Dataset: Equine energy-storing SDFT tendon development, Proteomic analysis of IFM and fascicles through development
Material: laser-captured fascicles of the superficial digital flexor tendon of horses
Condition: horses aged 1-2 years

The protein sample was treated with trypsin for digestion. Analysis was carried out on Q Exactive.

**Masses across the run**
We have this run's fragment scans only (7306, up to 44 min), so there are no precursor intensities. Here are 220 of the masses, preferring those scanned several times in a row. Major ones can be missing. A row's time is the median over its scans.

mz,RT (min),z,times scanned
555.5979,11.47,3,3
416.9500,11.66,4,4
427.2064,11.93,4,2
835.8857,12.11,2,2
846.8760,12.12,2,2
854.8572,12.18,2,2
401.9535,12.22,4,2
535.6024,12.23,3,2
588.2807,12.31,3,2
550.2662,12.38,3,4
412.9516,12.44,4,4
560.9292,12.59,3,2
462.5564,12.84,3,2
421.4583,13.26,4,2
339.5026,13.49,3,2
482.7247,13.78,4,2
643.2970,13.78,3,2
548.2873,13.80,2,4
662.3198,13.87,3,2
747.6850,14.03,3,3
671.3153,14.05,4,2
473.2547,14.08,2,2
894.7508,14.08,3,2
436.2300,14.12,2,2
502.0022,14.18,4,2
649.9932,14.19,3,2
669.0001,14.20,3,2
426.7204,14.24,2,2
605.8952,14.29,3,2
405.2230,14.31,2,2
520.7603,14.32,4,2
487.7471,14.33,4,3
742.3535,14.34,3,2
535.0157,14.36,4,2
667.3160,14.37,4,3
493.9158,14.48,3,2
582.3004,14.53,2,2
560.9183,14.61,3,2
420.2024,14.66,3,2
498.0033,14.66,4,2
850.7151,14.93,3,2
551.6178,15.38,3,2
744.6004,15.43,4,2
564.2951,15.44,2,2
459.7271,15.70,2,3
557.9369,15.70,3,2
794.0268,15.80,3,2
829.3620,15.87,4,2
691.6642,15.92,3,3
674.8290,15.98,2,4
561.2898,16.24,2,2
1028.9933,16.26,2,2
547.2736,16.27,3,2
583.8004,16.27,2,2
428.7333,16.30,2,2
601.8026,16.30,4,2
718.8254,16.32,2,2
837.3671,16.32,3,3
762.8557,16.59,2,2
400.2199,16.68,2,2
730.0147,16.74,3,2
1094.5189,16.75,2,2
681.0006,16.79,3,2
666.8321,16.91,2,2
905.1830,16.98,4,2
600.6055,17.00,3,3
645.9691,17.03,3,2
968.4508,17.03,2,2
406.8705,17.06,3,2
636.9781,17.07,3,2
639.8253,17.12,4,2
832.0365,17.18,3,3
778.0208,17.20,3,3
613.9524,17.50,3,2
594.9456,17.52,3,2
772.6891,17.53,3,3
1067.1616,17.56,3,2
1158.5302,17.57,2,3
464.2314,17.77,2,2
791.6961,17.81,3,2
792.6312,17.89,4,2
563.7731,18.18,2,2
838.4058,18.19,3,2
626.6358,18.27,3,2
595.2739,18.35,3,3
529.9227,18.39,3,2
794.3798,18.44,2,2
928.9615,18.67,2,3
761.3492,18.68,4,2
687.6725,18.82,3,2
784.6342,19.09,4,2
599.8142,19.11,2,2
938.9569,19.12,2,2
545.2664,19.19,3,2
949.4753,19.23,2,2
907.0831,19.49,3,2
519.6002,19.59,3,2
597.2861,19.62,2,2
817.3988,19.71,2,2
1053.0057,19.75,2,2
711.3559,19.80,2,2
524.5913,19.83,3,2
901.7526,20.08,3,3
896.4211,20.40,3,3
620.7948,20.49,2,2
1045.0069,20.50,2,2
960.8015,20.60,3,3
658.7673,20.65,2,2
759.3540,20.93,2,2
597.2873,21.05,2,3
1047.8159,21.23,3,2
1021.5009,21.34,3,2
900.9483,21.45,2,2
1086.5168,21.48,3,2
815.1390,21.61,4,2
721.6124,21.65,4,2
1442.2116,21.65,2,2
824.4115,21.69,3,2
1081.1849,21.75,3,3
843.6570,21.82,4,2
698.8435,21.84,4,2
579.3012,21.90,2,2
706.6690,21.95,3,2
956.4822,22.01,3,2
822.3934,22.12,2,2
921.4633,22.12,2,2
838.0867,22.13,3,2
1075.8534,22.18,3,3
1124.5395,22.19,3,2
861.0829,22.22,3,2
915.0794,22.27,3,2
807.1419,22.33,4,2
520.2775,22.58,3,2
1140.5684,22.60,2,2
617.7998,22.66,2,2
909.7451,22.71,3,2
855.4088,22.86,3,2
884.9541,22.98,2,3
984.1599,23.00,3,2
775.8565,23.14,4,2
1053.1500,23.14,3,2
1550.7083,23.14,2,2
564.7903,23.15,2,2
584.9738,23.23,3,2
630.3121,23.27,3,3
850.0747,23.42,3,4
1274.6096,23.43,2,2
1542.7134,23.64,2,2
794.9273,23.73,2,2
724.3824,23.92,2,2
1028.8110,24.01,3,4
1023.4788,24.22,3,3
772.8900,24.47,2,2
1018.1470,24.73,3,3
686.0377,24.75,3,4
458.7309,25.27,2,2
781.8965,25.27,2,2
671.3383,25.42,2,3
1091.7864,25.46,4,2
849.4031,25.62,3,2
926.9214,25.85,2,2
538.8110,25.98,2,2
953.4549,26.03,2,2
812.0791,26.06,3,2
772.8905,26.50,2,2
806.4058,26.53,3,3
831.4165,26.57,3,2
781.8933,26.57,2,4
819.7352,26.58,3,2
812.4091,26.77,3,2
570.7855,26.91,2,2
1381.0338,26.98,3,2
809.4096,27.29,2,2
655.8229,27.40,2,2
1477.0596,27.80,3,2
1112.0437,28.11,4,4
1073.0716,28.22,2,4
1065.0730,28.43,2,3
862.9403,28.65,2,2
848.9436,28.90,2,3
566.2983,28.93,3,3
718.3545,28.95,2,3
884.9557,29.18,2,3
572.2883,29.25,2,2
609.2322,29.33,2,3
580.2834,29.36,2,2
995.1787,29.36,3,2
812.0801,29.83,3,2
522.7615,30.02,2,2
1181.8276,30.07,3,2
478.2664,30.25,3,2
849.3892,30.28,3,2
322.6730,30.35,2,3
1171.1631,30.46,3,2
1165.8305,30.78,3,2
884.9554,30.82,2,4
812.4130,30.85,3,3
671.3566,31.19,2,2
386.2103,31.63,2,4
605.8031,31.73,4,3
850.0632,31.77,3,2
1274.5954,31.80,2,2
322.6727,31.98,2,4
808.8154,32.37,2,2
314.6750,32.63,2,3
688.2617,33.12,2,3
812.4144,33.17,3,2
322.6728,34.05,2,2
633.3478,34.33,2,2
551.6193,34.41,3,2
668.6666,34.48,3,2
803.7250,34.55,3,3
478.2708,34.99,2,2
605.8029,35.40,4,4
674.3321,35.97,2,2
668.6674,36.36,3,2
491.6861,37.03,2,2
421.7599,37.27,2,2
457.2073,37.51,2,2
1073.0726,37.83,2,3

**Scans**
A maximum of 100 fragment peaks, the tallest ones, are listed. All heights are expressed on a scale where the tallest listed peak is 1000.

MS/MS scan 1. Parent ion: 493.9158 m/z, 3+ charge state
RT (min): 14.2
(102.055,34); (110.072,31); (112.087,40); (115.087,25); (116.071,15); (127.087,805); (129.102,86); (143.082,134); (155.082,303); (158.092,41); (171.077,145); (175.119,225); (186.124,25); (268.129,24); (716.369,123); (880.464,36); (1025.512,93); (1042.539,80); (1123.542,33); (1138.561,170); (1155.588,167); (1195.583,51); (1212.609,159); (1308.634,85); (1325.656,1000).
Labelled peaks:
y1: 175.119
y7: 716.369
y10: 1042.539
y11: 1155.588
y12: 1212.609
y13: 1325.656
b2: 155.082
b3: 268.129
y1-NH3: 158.092
y10-NH3: 1025.512
y11-NH3: 1138.561
y12-NH3: 1195.583
y13-NH3: 1308.634
a2: 127.087
internal P[Oxidation]G-CO: 143.082
internal P[Oxidation]G: 171.077
immonium R-NH3: 112.087
Best candidate: GPP[Oxidation]GP[Oxidation]P[Oxidation]GRP[Oxidation]GNSGIR
P(correct): 40%

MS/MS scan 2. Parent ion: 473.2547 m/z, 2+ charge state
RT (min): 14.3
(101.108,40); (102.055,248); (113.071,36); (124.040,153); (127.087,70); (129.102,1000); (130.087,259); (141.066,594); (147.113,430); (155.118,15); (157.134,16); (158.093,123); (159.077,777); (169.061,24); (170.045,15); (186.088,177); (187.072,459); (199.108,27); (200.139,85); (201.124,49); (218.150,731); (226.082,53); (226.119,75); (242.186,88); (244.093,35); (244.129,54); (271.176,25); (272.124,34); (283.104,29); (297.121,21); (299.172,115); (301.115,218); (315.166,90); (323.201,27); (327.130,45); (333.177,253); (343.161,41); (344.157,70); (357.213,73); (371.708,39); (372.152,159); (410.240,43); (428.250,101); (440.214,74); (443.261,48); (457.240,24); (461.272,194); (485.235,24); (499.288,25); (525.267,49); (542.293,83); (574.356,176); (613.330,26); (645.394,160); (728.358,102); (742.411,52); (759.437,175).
Labelled peaks:
y1: 147.113
y2: 218.150
y3: 333.177
y4: 461.272
y5: 574.356
y6: 645.394
y6²⁺: 323.201
y7: 759.437
b2: 187.072
b3: 301.115
b4: 372.152
b5: 485.235
b6: 613.330
b7: 728.358
y1-H2O: 129.102
y1-NH3: 130.087
y2-H2O: 200.139
y2-NH3: 201.124
y3-H2O: 315.166
y4-H2O: 443.261
y7-NH3: 742.411
y7-NH3²⁺: 371.708
b2-H2O: 169.061
b3-H2O: 283.104
a2: 159.077
a4: 344.157
a5: 457.240
internal NA-CO: 158.093
internal NA: 186.088
internal EN-H2O: 226.082
internal LK: 242.186
internal EN: 244.093
internal KD: 244.129
internal NAL: 299.172
internal LKD: 357.213
internal ALKD: 428.250
immonium K: 101.108
immonium E: 102.055
Best candidate: GENALKDAK
P(correct): 99%

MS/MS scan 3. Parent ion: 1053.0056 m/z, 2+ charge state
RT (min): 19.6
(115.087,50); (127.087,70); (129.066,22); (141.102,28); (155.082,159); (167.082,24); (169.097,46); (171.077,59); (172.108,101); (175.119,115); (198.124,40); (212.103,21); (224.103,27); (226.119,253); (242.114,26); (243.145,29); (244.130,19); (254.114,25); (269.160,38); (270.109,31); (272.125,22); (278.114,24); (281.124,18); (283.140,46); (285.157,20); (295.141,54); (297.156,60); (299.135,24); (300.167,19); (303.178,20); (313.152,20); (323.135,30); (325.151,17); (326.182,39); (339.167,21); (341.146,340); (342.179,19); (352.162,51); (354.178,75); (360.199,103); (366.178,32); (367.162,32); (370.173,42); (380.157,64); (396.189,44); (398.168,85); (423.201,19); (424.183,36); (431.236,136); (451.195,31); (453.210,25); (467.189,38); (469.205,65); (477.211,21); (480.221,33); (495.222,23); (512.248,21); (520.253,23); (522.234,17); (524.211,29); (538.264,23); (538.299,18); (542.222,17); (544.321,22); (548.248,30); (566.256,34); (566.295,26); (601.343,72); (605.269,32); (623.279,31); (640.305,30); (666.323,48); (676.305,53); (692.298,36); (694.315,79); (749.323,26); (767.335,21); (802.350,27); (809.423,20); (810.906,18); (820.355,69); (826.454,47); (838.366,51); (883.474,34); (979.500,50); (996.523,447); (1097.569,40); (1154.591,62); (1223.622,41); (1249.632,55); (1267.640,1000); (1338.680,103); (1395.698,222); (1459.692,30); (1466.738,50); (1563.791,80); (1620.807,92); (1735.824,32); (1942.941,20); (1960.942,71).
Labelled peaks:
y1: 175.119
y2: 303.178
y3: 360.199
y4: 431.236
y5: 544.321
y6: 601.343
y8: 826.454
y9: 883.474
y10: 996.523
y11: 1097.569
y12: 1154.591
y13: 1267.640
y14: 1338.680
y15: 1395.698
y16: 1466.738
y17: 1563.791
y18: 1620.807
y18²⁺: 810.906
y19: 1735.824
y22: 1960.942
b3: 242.114
b4: 299.135
b5: 370.173
b7: 542.222
b10: 767.335
b11: 838.366
y8-NH3: 809.423
y10-NH3: 979.500
y13-H2O: 1249.632
y22-H2O: 1942.941
b3-H2O: 224.103
b4-H2O: 281.124
b5-H2O: 352.162
b6-H2O: 467.189
b7-H2O: 524.211
b9-H2O: 692.298
b10-H2O: 749.323
b11-H2O: 820.355
a5: 342.179
internal PG-CO: 127.087
internal GA: 129.066
internal PA-CO: 141.102
internal PG: 155.082
internal PA: 169.097
internal P[Oxidation]G: 171.077
internal PQ-CO: 198.124
internal PQ: 226.119
internal P[Oxidation]GT-H2O: 254.114
internal DGP: 270.109
internal P[Oxidation]GT: 272.125
internal GPQ: 283.140
internal PAGA: 297.156
internal SPGA: 313.152
internal PGAD: 341.146
internal P[Oxidation]GPQ: 396.189
internal PGADG: 398.168
internal P[Oxidation]GPQG: 453.210
internal PGADGP: 495.222
internal P[Oxidation]GPQGI: 566.295
Best candidate: GSPGADGPAGAP[Oxidation]GTP[Oxidation]GPQGIAGQR
P(correct): 90%

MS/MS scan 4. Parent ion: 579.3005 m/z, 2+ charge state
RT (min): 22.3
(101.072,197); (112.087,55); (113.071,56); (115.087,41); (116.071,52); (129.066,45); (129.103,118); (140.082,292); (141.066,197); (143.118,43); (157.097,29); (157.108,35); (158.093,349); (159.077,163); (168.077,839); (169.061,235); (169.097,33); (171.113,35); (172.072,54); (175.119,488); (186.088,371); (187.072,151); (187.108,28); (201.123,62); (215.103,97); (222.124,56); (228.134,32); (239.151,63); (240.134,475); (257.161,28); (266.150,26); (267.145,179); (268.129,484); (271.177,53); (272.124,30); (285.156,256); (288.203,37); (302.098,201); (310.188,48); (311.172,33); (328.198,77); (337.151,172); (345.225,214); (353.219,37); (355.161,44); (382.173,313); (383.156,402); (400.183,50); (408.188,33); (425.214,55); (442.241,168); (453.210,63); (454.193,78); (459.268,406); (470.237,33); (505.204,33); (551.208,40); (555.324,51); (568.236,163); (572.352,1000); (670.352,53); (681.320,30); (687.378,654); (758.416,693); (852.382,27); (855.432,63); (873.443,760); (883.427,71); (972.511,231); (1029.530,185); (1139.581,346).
Labelled peaks:
y1: 175.119
y2: 288.203
y3: 345.225
y4: 459.268
y5: 572.352
y6: 687.378
y7: 758.416
y8: 873.443
y9: 972.511
y10: 1029.530
b2: 186.088
b3: 285.156
b4: 400.183
y1-H2O: 157.108
y2-NH3: 271.177
y3-NH3: 328.198
y4-NH3: 442.241
y5-NH3: 555.324
y6-NH3: 670.352
y8-H2O: 855.432
b2-H2O: 168.077
b2-NH3: 169.061
b3-H2O: 267.145
b3-NH3: 268.129
b4-H2O: 382.173
b4-NH3: 383.156
b5-H2O: 453.210
b5-NH3: 454.193
b6-H2O: 568.236
b7-H2O: 681.320
b9-H2O: 852.382
a1: 101.072
a2: 158.093
a3: 257.161
internal GV-CO: 129.103
internal GL-CO: 143.118
internal GV: 157.097
internal DA-CO: 159.077
internal GL: 171.113
internal NG: 172.072
internal DA: 187.072
internal VD-CO: 187.108
internal VD: 215.103
internal IN: 228.134
internal GVD: 272.124
internal DAD: 302.098
immonium R-NH3: 112.087
Best candidate: QGVDADINGLR
P(correct): 99%

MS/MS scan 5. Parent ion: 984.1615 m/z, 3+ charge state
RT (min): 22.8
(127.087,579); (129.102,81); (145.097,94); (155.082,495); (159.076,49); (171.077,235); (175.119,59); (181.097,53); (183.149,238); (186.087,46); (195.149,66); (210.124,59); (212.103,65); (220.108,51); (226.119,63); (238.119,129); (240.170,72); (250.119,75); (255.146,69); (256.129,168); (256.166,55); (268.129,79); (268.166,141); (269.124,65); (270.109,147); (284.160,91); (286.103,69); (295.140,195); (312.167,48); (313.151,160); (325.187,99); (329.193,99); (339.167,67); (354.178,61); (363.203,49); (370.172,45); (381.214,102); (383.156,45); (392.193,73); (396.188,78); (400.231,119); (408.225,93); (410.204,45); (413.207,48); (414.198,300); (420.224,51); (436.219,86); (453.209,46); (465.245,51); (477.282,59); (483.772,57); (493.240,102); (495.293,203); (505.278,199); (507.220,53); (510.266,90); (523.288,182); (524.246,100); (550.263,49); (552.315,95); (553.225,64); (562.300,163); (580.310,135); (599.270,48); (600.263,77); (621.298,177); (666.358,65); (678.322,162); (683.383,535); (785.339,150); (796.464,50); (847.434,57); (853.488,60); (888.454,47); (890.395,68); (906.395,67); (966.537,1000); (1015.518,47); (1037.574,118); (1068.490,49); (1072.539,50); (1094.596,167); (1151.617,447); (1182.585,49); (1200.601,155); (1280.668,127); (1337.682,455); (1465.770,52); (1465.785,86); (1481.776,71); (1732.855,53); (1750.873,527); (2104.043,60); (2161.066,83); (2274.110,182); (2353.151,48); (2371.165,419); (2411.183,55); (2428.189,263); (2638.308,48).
Labelled peaks:
y1: 175.119
y3: 329.193
y4: 400.231
y7: 683.383
y8: 796.464
y9: 853.488
y10: 966.537
y10²⁺: 483.772
y11: 1037.574
y12: 1094.596
y13: 1151.617
y14: 1280.668
y15: 1337.682
y16: 1465.770
y19: 1750.873
y23: 2104.043
y24: 2161.066
y25: 2274.110
y26: 2371.165
y27: 2428.189
y29: 2638.308
b2: 155.082
b3: 256.129
b4: 313.151
b5: 410.204
b6: 523.288
b7: 580.310
b10: 847.434
b12: 1015.518
b13: 1072.539
b14: 1200.601
y2-NH3: 255.146
y3-NH3: 312.167
y7-NH3: 666.358
y19-H2O: 1732.855
y26-H2O: 2353.151
b3-H2O: 238.119
b4-H2O: 295.140
b5-H2O: 392.193
b6-H2O: 505.278
b7-H2O: 562.300
b14-H2O: 1182.585
a2: 127.087
a6: 495.293
a7: 552.315
internal TG: 159.076
internal P[Oxidation]G: 171.077
internal GQ: 186.087
internal GPA: 226.119
internal GPP[Oxidation]: 268.129
internal GPI: 268.166
internal P[Oxidation]GL: 284.160
internal P[Oxidation]GD: 286.103
internal GPIG: 325.187
internal P[Oxidation]GPA: 339.167
internal PAGQ: 354.178
internal AGQP[Oxidation]: 370.172
internal IGPP[Oxidation]: 381.214
internal P[Oxidation]GPAG: 396.188
internal P[Oxidation]GDK: 414.198
internal PP[Oxidation]GPA: 436.219
internal PP[Oxidation]GPAG: 493.240
internal P[Oxidation]GPAGQ: 524.246
internal P[Oxidation]GDKGE: 600.263
Best candidate: GPTGPIGPP[Oxidation]GPAGQP[Oxidation]GDKGEGGAP[Oxidation]GLP[Oxidation]GIAGPR
P(correct): 70%

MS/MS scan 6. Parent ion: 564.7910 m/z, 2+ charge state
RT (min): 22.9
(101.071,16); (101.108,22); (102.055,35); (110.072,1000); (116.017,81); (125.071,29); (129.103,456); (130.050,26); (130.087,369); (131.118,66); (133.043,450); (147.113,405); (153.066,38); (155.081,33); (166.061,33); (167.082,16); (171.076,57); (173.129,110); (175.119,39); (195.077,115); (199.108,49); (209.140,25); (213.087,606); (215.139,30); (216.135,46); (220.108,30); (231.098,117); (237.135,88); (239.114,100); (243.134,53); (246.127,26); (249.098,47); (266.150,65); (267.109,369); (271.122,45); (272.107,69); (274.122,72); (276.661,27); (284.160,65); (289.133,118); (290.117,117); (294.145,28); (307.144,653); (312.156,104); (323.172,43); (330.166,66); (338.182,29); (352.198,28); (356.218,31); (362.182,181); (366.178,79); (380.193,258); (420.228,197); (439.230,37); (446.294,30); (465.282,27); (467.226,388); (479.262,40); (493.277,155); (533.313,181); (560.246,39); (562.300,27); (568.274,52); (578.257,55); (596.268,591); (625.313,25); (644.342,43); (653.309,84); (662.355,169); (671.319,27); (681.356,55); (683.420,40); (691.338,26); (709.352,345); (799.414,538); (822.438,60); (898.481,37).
Labelled peaks:
y1: 147.113
y2: 307.144
y3: 420.228
y4: 533.313
y5: 662.355
y6: 799.414
y7: 898.481
b1: 130.050
b2: 231.098
b3: 330.166
b4: 467.226
b5: 596.268
b6: 709.352
b7: 822.438
y1-H2O: 129.103
y1-NH3: 130.087
y2-H2O: 289.133
y2-NH3: 290.117
y5-H2O: 644.342
y5-NH3²⁺: 323.172
b2-H2O: 213.087
b3-H2O: 312.156
b5-H2O: 578.257
b6-H2O: 691.338
a1: 102.055
a4: 439.230
a5: 568.274
a6: 681.356
internal VH-CO: 209.140
internal EI-CO: 215.139
internal VH: 237.135
internal HE-CO: 239.114
internal EI: 243.134
internal LC[Carbamidomethyl]-CO: 246.127
internal HE-H2O: 249.098
internal HE: 267.109
internal LC[Carbamidomethyl]: 274.122
internal TVH: 338.182
internal EIL: 356.218
internal HEI-H2O: 362.182
internal VHE: 366.178
internal HEI: 380.193
internal VHEI: 479.262
internal HEIL: 493.277
immonium K: 101.108
immonium H: 110.072
immonium C(cam): 133.043
Best candidate: [Acetyl]-STVHEILC[Carbamidomethyl]K
P(correct): 99%

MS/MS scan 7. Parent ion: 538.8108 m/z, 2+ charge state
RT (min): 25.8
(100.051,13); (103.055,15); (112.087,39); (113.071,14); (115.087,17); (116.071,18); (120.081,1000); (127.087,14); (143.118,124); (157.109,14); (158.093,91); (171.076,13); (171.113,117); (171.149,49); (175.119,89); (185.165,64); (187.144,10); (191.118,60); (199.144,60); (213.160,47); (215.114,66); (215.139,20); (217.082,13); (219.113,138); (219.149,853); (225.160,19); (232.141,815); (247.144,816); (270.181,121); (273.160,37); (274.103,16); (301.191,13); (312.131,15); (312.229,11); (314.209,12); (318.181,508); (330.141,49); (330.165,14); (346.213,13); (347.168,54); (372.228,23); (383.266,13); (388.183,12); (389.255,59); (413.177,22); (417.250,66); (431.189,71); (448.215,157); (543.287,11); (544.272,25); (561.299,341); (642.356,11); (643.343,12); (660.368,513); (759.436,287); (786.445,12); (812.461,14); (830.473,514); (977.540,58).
Labelled peaks:
y1: 175.119
y2: 232.141
y3: 347.168
y4: 448.215
y5: 561.299
y6: 660.368
y7: 759.436
y8: 830.473
y9: 977.540
b2: 247.144
b3: 318.181
b4: 417.250
y1-H2O: 157.109
y1-NH3: 158.093
y2-NH3: 215.114
y3-NH3: 330.141
y4-NH3: 431.189
y5-H2O: 543.287
y5-NH3: 544.272
y6-H2O: 642.356
y6-NH3: 643.343
y8-H2O: 812.461
a2: 219.149
a4: 389.255
internal AV-CO: 143.118
internal AV: 171.113
internal VV-CO: 171.149
internal VI-CO: 185.165
internal IT-CO: 187.144
internal FA-CO: 191.118
internal VV: 199.144
internal VI: 213.160
internal IT: 215.139
internal TD: 217.082
internal FA: 219.113
internal AVV: 270.181
internal TDG: 274.103
internal VVI: 312.229
internal VIT: 314.209
internal ITD: 330.165
internal AVVI: 383.266
immonium R-NH3: 112.087
immonium F: 120.081
Best candidate: VFAVVITDGR
P(correct): 99%

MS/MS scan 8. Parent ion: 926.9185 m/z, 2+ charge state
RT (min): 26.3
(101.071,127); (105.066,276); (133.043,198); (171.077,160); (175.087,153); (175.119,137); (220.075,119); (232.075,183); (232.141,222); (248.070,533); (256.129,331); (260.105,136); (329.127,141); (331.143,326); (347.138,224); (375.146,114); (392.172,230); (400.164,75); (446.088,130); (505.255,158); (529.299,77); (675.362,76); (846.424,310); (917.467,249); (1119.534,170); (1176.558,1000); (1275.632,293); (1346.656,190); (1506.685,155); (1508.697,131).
Labelled peaks:
y1: 175.119
y2: 232.141
y3: 392.172
y4: 505.255
y6: 675.362
y8: 846.424
y9: 917.467
y10: 1119.534
y11: 1176.558
y12: 1275.632
y13: 1346.656
y14: 1506.685
b2: 248.070
b3: 347.138
y3-NH3: 375.146
b3-H2O: 329.127
a2: 220.075
internal C[Carbamidomethyl]A: 232.075
internal C[Carbamidomethyl]V: 260.105
internal VC[Carbamidomethyl]A: 331.143
immonium C(cam): 133.043
Best candidate: SC[Carbamidomethyl]VC[Carbamidomethyl]AVGW[Oxidation]AGNGLLC[Carbamidomethyl]GR
P(correct): 90%

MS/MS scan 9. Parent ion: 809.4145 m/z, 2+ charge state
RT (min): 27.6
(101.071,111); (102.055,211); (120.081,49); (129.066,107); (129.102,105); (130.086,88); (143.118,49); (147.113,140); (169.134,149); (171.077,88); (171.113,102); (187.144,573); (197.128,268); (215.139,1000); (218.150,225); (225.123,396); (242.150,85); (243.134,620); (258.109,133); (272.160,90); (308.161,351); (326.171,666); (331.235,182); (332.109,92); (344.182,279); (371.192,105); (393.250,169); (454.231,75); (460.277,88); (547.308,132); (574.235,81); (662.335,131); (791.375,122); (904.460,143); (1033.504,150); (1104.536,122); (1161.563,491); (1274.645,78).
Labelled peaks:
y1: 147.113
y2: 218.150
y3: 331.235
y4: 460.277
y5: 547.308
y6: 662.335
y7: 791.375
y8: 904.460
y9: 1033.504
y10: 1104.536
y11: 1161.563
y12: 1274.645
b2: 243.134
b3: 344.182
y1-H2O: 129.102
y1-NH3: 130.086
b2-H2O: 225.123
b3-H2O: 326.171
a1: 102.055
a2: 215.139
internal GA-CO: 101.071
internal GA: 129.066
internal IG-CO: 143.118
internal IG: 171.113
internal IGA: 242.150
internal GAE: 258.109
internal TIG: 272.160
internal EDS: 332.109
internal IGAE: 371.192
Best candidate: ELTIGAELEDSEIAK
P(correct): 99%

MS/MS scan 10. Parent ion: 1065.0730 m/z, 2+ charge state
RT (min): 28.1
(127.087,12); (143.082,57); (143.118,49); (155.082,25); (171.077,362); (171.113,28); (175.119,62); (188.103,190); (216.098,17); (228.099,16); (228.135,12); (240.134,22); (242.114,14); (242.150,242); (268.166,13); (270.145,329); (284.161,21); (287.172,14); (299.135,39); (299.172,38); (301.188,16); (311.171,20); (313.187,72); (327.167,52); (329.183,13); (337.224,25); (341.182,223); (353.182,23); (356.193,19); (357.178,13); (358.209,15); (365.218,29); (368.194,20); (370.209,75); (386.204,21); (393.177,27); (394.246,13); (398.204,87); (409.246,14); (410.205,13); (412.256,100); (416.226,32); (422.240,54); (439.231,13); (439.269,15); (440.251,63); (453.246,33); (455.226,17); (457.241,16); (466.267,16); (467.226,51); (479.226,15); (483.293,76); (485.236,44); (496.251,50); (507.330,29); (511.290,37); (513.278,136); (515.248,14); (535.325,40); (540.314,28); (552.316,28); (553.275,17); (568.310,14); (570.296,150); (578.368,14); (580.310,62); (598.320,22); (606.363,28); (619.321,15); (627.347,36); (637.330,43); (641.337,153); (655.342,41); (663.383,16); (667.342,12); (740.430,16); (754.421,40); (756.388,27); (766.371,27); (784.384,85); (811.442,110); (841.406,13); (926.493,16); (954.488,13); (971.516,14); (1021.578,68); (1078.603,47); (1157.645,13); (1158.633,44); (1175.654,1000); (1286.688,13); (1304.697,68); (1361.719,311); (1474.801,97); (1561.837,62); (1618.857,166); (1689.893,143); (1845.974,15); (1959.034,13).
Labelled peaks:
y1: 175.119
y4: 416.226
y5: 513.278
y6: 570.296
y7: 641.337
y8: 754.421
y9: 811.442
y11: 1021.578
y12: 1078.603
y13: 1175.654
y14: 1304.697
y15: 1361.719
y16: 1474.801
y17: 1561.837
y18: 1618.857
y19: 1689.893
y21: 1845.974
y22: 1959.034
b2: 171.113
b3: 284.161
b4: 341.182
b5: 440.251
b6: 511.290
b7: 568.310
b8: 655.342
b11: 954.488
y5-NH3: 496.251
y6-NH3: 553.275
y13-NH3: 1158.633
y14-H2O: 1286.688
b5-H2O: 422.240
b8-H2O: 637.330
a2: 143.118
a4: 313.187
a5: 412.256
a6: 483.293
a7: 540.314
a8: 627.347
a11: 926.493
internal PG-CO: 127.087
internal P[Oxidation]G-CO: 143.082
internal PG: 155.082
internal P[Oxidation]G: 171.077
internal AGS: 216.098
internal GVA: 228.135
internal P[Oxidation]GA: 242.114
internal GIA: 242.150
internal GPL: 268.166
internal P[Oxidation]GV: 270.145
internal GIAG: 299.172
internal AGSL: 329.183
internal PGPL: 365.218
internal P[Oxidation]GVAG: 398.204
internal P[Oxidation]GVAGS: 485.236
internal PGPLGI: 535.325
Best candidate: GLP[Oxidation]GVAGSLGEPGPLGIAGPP[Oxidation]GAR
P(correct): 75%

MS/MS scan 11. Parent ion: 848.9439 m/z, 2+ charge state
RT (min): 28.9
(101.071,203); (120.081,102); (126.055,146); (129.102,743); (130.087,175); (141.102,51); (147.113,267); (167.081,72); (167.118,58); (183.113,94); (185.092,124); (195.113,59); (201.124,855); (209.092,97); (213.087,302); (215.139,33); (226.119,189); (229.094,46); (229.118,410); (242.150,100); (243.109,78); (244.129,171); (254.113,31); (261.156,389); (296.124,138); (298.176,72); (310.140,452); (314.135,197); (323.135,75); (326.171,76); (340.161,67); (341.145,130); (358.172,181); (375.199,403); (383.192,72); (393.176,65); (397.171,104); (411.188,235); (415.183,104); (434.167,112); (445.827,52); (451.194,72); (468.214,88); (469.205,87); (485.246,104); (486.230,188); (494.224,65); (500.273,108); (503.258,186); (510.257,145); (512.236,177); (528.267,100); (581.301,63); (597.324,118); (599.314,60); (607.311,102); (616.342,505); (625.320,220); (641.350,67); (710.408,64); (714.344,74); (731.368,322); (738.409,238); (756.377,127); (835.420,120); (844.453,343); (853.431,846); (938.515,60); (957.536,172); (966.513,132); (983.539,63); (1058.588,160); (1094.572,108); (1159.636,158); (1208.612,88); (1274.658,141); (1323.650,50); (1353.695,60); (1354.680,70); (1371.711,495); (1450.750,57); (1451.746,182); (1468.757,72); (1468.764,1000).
Labelled peaks:
y1: 147.113
y2: 261.156
y3: 375.199
y4: 503.258
y5: 616.342
y6: 731.368
y7: 844.453
y8: 957.536
y9: 1058.588
y10: 1159.636
y11: 1274.658
y12: 1371.711
y13: 1468.764
b2: 229.118
b3: 326.171
b8: 853.431
b9: 966.513
y1-H2O: 129.102
y1-NH3: 130.087
y2-NH3: 244.129
y3-NH3: 358.172
y4-H2O: 485.246
y4-NH3: 486.230
y5-NH3: 599.314
y6-NH3: 714.344
y12-H2O: 1353.695
y12-NH3: 1354.680
y13-H2O: 1450.750
y13-NH3: 1451.746
b8-H2O: 835.420
a2: 201.124
a3: 298.176
a9: 938.515
internal PP-CO: 167.118
internal PD-CO: 185.092
internal PP: 195.113
internal PD: 213.087
internal TL: 215.139
internal NN: 229.094
internal LQ: 242.150
internal QN: 243.109
internal PDT-H2O: 296.124
internal PPD: 310.140
internal PDT: 314.135
internal PPDT: 411.188
internal PDTT: 415.183
internal PPDTT: 512.236
internal PDTTL: 528.267
internal PPDTTL: 625.320
internal PDTTLL: 641.350
immonium Q: 101.071
Best candidate: DLPPDTTLLDLQNNK
P(correct): 99%

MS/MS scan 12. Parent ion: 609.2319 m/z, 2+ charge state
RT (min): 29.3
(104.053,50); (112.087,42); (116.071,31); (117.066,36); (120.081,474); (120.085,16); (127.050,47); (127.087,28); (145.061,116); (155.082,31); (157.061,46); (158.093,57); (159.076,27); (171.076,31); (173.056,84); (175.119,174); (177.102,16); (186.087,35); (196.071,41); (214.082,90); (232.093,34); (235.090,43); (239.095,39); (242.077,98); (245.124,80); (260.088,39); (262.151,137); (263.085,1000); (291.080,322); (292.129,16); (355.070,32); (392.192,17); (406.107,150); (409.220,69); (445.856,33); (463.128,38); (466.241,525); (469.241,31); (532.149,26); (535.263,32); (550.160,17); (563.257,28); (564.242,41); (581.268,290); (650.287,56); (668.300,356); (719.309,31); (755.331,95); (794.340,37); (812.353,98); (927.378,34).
Labelled peaks:
y1: 175.119
y2: 262.151
y3: 409.220
y4: 466.241
y5: 581.268
y6: 668.300
y7: 755.331
y8: 812.353
y9: 927.378
b2: 291.080
b3: 406.107
b4: 463.128
b5: 550.160
y1-NH3: 158.093
y2-NH3: 245.124
y3-NH3: 392.192
y5-H2O: 563.257
y5-NH3: 564.242
y6-H2O: 650.287
y8-H2O: 794.340
b5-H2O: 532.149
a2: 263.085
internal GS-CO: 117.066
internal GS-H2O: 127.050
internal GS: 145.061
internal DG: 173.056
internal GSS-H2O: 214.082
internal GSS: 232.093
internal DGS-H2O: 242.077
internal DGS: 260.088
internal GFS: 292.129
immonium R-NH3: 112.087
immonium F: 120.081
Best candidate: C[Pyro-carbamidomethyl]FDGSSDGFSR
P(correct): 75%

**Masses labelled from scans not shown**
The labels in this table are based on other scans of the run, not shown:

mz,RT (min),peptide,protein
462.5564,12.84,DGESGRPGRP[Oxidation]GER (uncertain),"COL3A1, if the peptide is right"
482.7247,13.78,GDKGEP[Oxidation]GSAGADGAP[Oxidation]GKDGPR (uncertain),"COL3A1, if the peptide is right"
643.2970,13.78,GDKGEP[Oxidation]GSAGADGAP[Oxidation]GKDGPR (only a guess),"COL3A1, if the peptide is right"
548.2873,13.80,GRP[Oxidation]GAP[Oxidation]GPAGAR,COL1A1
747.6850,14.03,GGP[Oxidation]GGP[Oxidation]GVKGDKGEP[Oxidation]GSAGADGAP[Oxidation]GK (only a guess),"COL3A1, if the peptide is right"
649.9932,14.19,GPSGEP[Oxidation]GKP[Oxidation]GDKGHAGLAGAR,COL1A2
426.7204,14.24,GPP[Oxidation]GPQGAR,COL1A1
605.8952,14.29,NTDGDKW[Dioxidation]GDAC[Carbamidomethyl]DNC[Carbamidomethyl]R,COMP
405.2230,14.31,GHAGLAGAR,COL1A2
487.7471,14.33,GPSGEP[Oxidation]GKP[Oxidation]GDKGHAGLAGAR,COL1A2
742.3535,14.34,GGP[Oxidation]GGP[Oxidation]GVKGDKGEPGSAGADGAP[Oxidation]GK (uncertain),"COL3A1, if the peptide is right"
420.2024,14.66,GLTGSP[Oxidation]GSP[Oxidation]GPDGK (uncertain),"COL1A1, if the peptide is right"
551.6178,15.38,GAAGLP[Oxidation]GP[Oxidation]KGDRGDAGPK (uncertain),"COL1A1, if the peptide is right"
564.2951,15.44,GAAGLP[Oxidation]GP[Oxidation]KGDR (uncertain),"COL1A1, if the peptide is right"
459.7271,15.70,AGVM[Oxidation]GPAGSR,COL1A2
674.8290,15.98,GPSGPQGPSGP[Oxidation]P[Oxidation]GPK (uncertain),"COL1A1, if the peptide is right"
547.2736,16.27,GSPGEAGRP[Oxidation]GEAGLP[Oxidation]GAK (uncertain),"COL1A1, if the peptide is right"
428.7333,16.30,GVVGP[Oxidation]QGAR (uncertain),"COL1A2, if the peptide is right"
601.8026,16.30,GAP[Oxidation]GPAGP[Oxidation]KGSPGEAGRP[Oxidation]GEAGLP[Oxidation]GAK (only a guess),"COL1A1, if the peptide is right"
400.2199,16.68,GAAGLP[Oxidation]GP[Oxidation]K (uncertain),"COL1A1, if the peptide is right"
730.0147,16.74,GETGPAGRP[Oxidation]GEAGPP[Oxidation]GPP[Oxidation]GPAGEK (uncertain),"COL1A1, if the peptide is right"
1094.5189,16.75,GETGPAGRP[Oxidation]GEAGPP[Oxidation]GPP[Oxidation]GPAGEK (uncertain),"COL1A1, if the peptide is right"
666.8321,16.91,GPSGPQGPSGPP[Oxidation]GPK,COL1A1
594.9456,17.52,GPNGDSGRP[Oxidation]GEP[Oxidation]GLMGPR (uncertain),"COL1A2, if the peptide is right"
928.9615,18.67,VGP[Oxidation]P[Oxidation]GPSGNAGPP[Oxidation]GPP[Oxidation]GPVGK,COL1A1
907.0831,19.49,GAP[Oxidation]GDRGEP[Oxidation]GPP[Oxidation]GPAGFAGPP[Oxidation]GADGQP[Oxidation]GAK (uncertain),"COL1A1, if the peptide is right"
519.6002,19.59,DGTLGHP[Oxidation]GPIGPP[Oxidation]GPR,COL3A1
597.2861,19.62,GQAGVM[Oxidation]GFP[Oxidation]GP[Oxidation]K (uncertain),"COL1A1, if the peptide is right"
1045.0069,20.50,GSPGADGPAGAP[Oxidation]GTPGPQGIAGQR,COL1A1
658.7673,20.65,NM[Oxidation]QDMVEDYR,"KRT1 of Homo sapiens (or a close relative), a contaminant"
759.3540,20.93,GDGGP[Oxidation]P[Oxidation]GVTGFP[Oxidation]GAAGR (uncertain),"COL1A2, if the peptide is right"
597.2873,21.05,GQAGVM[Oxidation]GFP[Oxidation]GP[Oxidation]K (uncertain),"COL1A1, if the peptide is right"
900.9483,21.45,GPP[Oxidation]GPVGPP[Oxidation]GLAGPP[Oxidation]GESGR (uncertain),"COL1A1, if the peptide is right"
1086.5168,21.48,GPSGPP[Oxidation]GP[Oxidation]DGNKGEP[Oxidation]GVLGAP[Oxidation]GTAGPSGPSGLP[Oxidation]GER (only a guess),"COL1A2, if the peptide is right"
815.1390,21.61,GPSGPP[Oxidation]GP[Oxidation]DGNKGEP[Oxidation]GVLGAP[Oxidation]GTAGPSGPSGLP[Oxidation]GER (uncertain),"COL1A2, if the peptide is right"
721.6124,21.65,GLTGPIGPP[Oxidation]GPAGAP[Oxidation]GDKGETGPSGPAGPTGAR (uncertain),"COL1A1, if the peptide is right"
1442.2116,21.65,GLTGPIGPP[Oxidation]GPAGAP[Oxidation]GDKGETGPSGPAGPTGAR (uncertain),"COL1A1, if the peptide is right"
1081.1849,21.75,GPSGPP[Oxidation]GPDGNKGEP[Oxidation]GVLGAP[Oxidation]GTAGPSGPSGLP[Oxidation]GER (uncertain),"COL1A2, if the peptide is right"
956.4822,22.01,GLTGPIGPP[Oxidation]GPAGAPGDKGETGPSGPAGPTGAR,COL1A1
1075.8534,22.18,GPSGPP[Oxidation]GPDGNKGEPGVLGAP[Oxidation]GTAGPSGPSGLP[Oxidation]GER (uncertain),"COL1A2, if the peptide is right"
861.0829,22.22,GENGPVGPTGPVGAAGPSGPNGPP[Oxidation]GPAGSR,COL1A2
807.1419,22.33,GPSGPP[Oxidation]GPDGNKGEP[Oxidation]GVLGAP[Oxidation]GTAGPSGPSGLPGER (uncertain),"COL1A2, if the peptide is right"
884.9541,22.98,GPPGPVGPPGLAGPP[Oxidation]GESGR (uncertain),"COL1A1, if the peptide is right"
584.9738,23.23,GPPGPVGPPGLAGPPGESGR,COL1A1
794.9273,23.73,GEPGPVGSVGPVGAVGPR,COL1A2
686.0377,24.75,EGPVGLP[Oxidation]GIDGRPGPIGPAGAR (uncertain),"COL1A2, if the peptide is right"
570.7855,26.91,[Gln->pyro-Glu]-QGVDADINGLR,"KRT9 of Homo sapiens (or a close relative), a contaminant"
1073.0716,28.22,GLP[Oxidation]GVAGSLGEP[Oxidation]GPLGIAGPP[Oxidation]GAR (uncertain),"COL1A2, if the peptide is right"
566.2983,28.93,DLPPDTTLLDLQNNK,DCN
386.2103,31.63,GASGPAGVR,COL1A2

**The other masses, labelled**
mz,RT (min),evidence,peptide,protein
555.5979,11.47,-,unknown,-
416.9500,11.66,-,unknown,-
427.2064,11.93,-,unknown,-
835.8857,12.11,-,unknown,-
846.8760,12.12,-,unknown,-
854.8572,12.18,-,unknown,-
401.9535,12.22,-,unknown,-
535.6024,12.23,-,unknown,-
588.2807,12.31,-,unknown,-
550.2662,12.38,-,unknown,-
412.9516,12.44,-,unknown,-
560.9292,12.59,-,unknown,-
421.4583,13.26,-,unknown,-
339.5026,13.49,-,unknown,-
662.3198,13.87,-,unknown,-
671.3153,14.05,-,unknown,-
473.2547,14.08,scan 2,GENALKDAK,"KRT1 of Homo sapiens (or a close relative), a contaminant"
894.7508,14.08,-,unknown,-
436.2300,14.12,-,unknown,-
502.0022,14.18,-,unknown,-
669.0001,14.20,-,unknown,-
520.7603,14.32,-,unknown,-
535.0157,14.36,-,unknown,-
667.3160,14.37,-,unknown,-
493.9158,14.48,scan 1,GPP[Oxidation]GP[Oxidation]P[Oxidation]GRP[Oxidation]GNSGIR (only a guess),"COL12A1, if the peptide is right"
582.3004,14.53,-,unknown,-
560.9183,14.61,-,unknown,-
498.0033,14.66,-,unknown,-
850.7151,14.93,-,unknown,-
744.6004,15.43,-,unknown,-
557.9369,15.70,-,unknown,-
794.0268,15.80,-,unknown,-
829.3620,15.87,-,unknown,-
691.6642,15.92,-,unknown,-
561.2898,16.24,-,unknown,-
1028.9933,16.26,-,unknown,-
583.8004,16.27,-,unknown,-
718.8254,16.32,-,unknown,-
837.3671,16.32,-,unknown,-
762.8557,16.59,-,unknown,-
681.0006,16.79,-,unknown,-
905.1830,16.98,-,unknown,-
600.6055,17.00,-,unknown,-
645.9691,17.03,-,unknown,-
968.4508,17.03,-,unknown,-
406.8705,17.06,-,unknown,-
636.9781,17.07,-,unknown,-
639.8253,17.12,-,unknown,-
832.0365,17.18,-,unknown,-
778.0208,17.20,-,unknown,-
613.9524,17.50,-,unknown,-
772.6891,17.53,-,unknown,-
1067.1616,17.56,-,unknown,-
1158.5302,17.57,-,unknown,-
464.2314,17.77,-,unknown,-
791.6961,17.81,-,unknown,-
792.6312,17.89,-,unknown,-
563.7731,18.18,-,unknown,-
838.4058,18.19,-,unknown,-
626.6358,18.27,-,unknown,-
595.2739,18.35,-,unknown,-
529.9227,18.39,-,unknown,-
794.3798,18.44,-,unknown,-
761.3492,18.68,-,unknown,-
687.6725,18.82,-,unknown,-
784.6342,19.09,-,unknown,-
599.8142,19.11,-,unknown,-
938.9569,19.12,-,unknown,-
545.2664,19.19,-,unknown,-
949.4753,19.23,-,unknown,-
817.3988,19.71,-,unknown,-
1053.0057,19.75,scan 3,GSPGADGPAGAP[Oxidation]GTP[Oxidation]GPQGIAGQR,COL1A1
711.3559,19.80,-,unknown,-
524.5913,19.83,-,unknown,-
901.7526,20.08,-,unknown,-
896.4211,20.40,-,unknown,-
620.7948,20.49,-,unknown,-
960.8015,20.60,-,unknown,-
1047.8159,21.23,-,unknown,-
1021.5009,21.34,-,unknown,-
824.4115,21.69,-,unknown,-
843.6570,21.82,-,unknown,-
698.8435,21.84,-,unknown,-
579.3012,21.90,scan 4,QGVDADINGLR,"KRT9 of Homo sapiens (or a close relative), a contaminant"
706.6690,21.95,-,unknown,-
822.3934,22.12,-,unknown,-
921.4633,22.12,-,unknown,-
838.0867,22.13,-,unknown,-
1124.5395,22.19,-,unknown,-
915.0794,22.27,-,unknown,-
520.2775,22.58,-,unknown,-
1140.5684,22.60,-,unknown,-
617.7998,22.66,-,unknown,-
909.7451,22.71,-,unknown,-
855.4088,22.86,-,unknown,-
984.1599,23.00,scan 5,GPTGPIGPP[Oxidation]GPAGQP[Oxidation]GDKGEGGAP[Oxidation]GLP[Oxidation]GIAGPR (uncertain),"COL3A1, if the peptide is right"
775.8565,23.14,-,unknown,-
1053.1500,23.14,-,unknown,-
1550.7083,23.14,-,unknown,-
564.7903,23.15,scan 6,[Acetyl]-STVHEILC[Carbamidomethyl]K,ANXA2
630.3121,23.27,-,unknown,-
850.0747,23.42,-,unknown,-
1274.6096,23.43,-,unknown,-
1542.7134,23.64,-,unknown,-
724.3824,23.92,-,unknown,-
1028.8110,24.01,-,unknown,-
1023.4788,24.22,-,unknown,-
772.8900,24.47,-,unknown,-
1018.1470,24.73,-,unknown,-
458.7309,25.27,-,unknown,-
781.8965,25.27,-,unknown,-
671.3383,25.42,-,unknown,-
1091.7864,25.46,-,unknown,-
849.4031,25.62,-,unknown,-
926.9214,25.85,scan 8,SC[Carbamidomethyl]VC[Carbamidomethyl]AVGW[Oxidation]AGNGLLC[Carbamidomethyl]GR,COMP
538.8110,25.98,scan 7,VFAVVITDGR,COL6A2
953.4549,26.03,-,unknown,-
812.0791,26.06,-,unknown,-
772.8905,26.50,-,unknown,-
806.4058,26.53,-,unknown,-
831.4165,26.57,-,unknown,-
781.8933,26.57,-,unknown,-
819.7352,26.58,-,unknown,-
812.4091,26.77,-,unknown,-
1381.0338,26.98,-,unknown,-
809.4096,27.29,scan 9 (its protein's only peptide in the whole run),ELTIGAELEDSEIAK,S100A6 (rests on one peptide)
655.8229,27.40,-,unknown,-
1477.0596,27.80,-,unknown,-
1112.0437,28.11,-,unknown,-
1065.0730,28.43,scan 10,GLP[Oxidation]GVAGSLGEPGPLGIAGPP[Oxidation]GAR (uncertain),"COL1A2, if the peptide is right"
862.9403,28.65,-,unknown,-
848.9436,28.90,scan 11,DLPPDTTLLDLQNNK,DCN
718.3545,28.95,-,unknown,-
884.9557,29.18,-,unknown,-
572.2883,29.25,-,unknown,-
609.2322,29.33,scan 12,C[Pyro-carbamidomethyl]FDGSSDGFSR (uncertain),"CILP2, if the peptide is right"
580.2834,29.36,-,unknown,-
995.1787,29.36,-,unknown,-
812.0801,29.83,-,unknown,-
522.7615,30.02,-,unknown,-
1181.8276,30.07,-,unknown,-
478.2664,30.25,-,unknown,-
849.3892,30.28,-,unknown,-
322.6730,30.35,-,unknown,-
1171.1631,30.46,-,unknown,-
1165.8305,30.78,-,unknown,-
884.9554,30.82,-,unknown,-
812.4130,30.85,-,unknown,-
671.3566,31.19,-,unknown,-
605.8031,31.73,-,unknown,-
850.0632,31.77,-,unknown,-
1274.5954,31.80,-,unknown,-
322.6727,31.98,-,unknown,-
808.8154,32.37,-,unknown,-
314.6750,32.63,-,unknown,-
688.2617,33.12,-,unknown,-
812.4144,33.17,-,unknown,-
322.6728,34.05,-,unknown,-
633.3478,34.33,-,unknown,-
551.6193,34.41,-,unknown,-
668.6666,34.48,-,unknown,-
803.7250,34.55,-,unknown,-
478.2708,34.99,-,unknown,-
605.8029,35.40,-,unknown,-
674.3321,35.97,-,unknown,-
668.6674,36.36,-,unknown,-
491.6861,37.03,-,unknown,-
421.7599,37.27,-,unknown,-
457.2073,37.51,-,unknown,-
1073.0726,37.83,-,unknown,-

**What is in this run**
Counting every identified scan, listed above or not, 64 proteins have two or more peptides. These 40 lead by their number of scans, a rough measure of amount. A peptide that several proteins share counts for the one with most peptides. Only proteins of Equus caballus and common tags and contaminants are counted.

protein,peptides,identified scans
"Collagen type I alpha 1 chain (COL1A1, A0A9L0RB71)",91,544
"Collagen type I alpha 2 chain (COL1A2, F6RTI8)",75,389
"Collagen alpha-3(VI) chain (COL6A3, A0A5F5PTP6)",84,116
"Collagen type III alpha 1 chain (COL3A1, A0A9L0T3T3)",53,112
"Collagen alpha-1(XII) chain (COL12A1, A0A3Q2HPX3)",83,109
"Cartilage oligomeric matrix protein (COMP, F6U3D3)",32,62
"Fibronectin (FN1, Q28377)",33,40
"Collagen alpha-1(VI) chain (COL6A1, A0A3Q2KM06)",25,38
"Collagen alpha-2(VI) chain (COL6A2, A0A9L0T114)",27,36
"Keratin, type I cytoskeletal 10 (KRT10, P13645, Homo sapiens), a common contaminant",24,36
"Cartilage intermediate layer protein 2 (CILP2, F7CCP9)",22,36
"Keratin, type II cytoskeletal 1 (KRT1, P04264, Homo sapiens), a common contaminant",19,30
"Keratin, type II cytoskeletal 2 epidermal (KRT2, P35908, Homo sapiens), a common contaminant",26,29
"Albumin (ALB, P35747)",21,28
"Decorin (DCN, O46542)",16,28
"Keratin, type I cytoskeletal 9 (KRT9, P35527, Homo sapiens), a common contaminant",18,25
"Vimentin (VIM, F7B5C4)",18,18
"Thrombospondin-4 (THBS4, F7E0P3)",14,18
"Fibrillin-1 (FBN1, F7CKI7)",17,17
"Catalase (CAT, F7D854)",13,15
"Actin, cytoplasmic 1 (ACTB, P60708)",11,14
"Cartilage intermediate layer protein (CILP, F7C2J3)",11,11
"Biglycan (BGN, O46403)",9,11
"Milk fat globule EGF and factor V/VIII domain containing (MFGE8, F7B0S3)",9,11
"Fibromodulin (FMOD, A2Q126)",6,11
"Mimecan (OGN, F6PVJ6)",9,10
"Annexin (ANXA2, A0A9L0RJG1)",9,9
"Prelamin-A/C (LMNA, A0A9L0R6R8)",9,9
"Aggrecan core protein (ACAN, F7C3C6)",8,9
"Proline and arginine rich end leucine rich repeat protein (PRELP, A0A5F5PMQ1)",7,9
"Thrombospondin-1 (THBS1, F6YR34)",8,8
"Collagen type V alpha 2 chain (COL5A2, A0A9L0RVK7)",7,8
"Tenascin (TNC, A0A3Q2HD92)",6,7
"Lumican (LUM, A0A9L0T021)",6,7
"Collagen type V alpha 1 chain (COL5A1, A0A5F5PRZ7)",6,6
"Serotransferrin (TF, P27425)",5,6
Ig-like domain-containing protein (H9GZT5),5,6
"Trypsin (P00761, Sus scrofa), a common contaminant",4,6
"Collagen alpha-1(XIV) chain (COL14A1, A0A9L0RD15)",5,5
"Myocilin (MYOC, F6QKR7)",5,5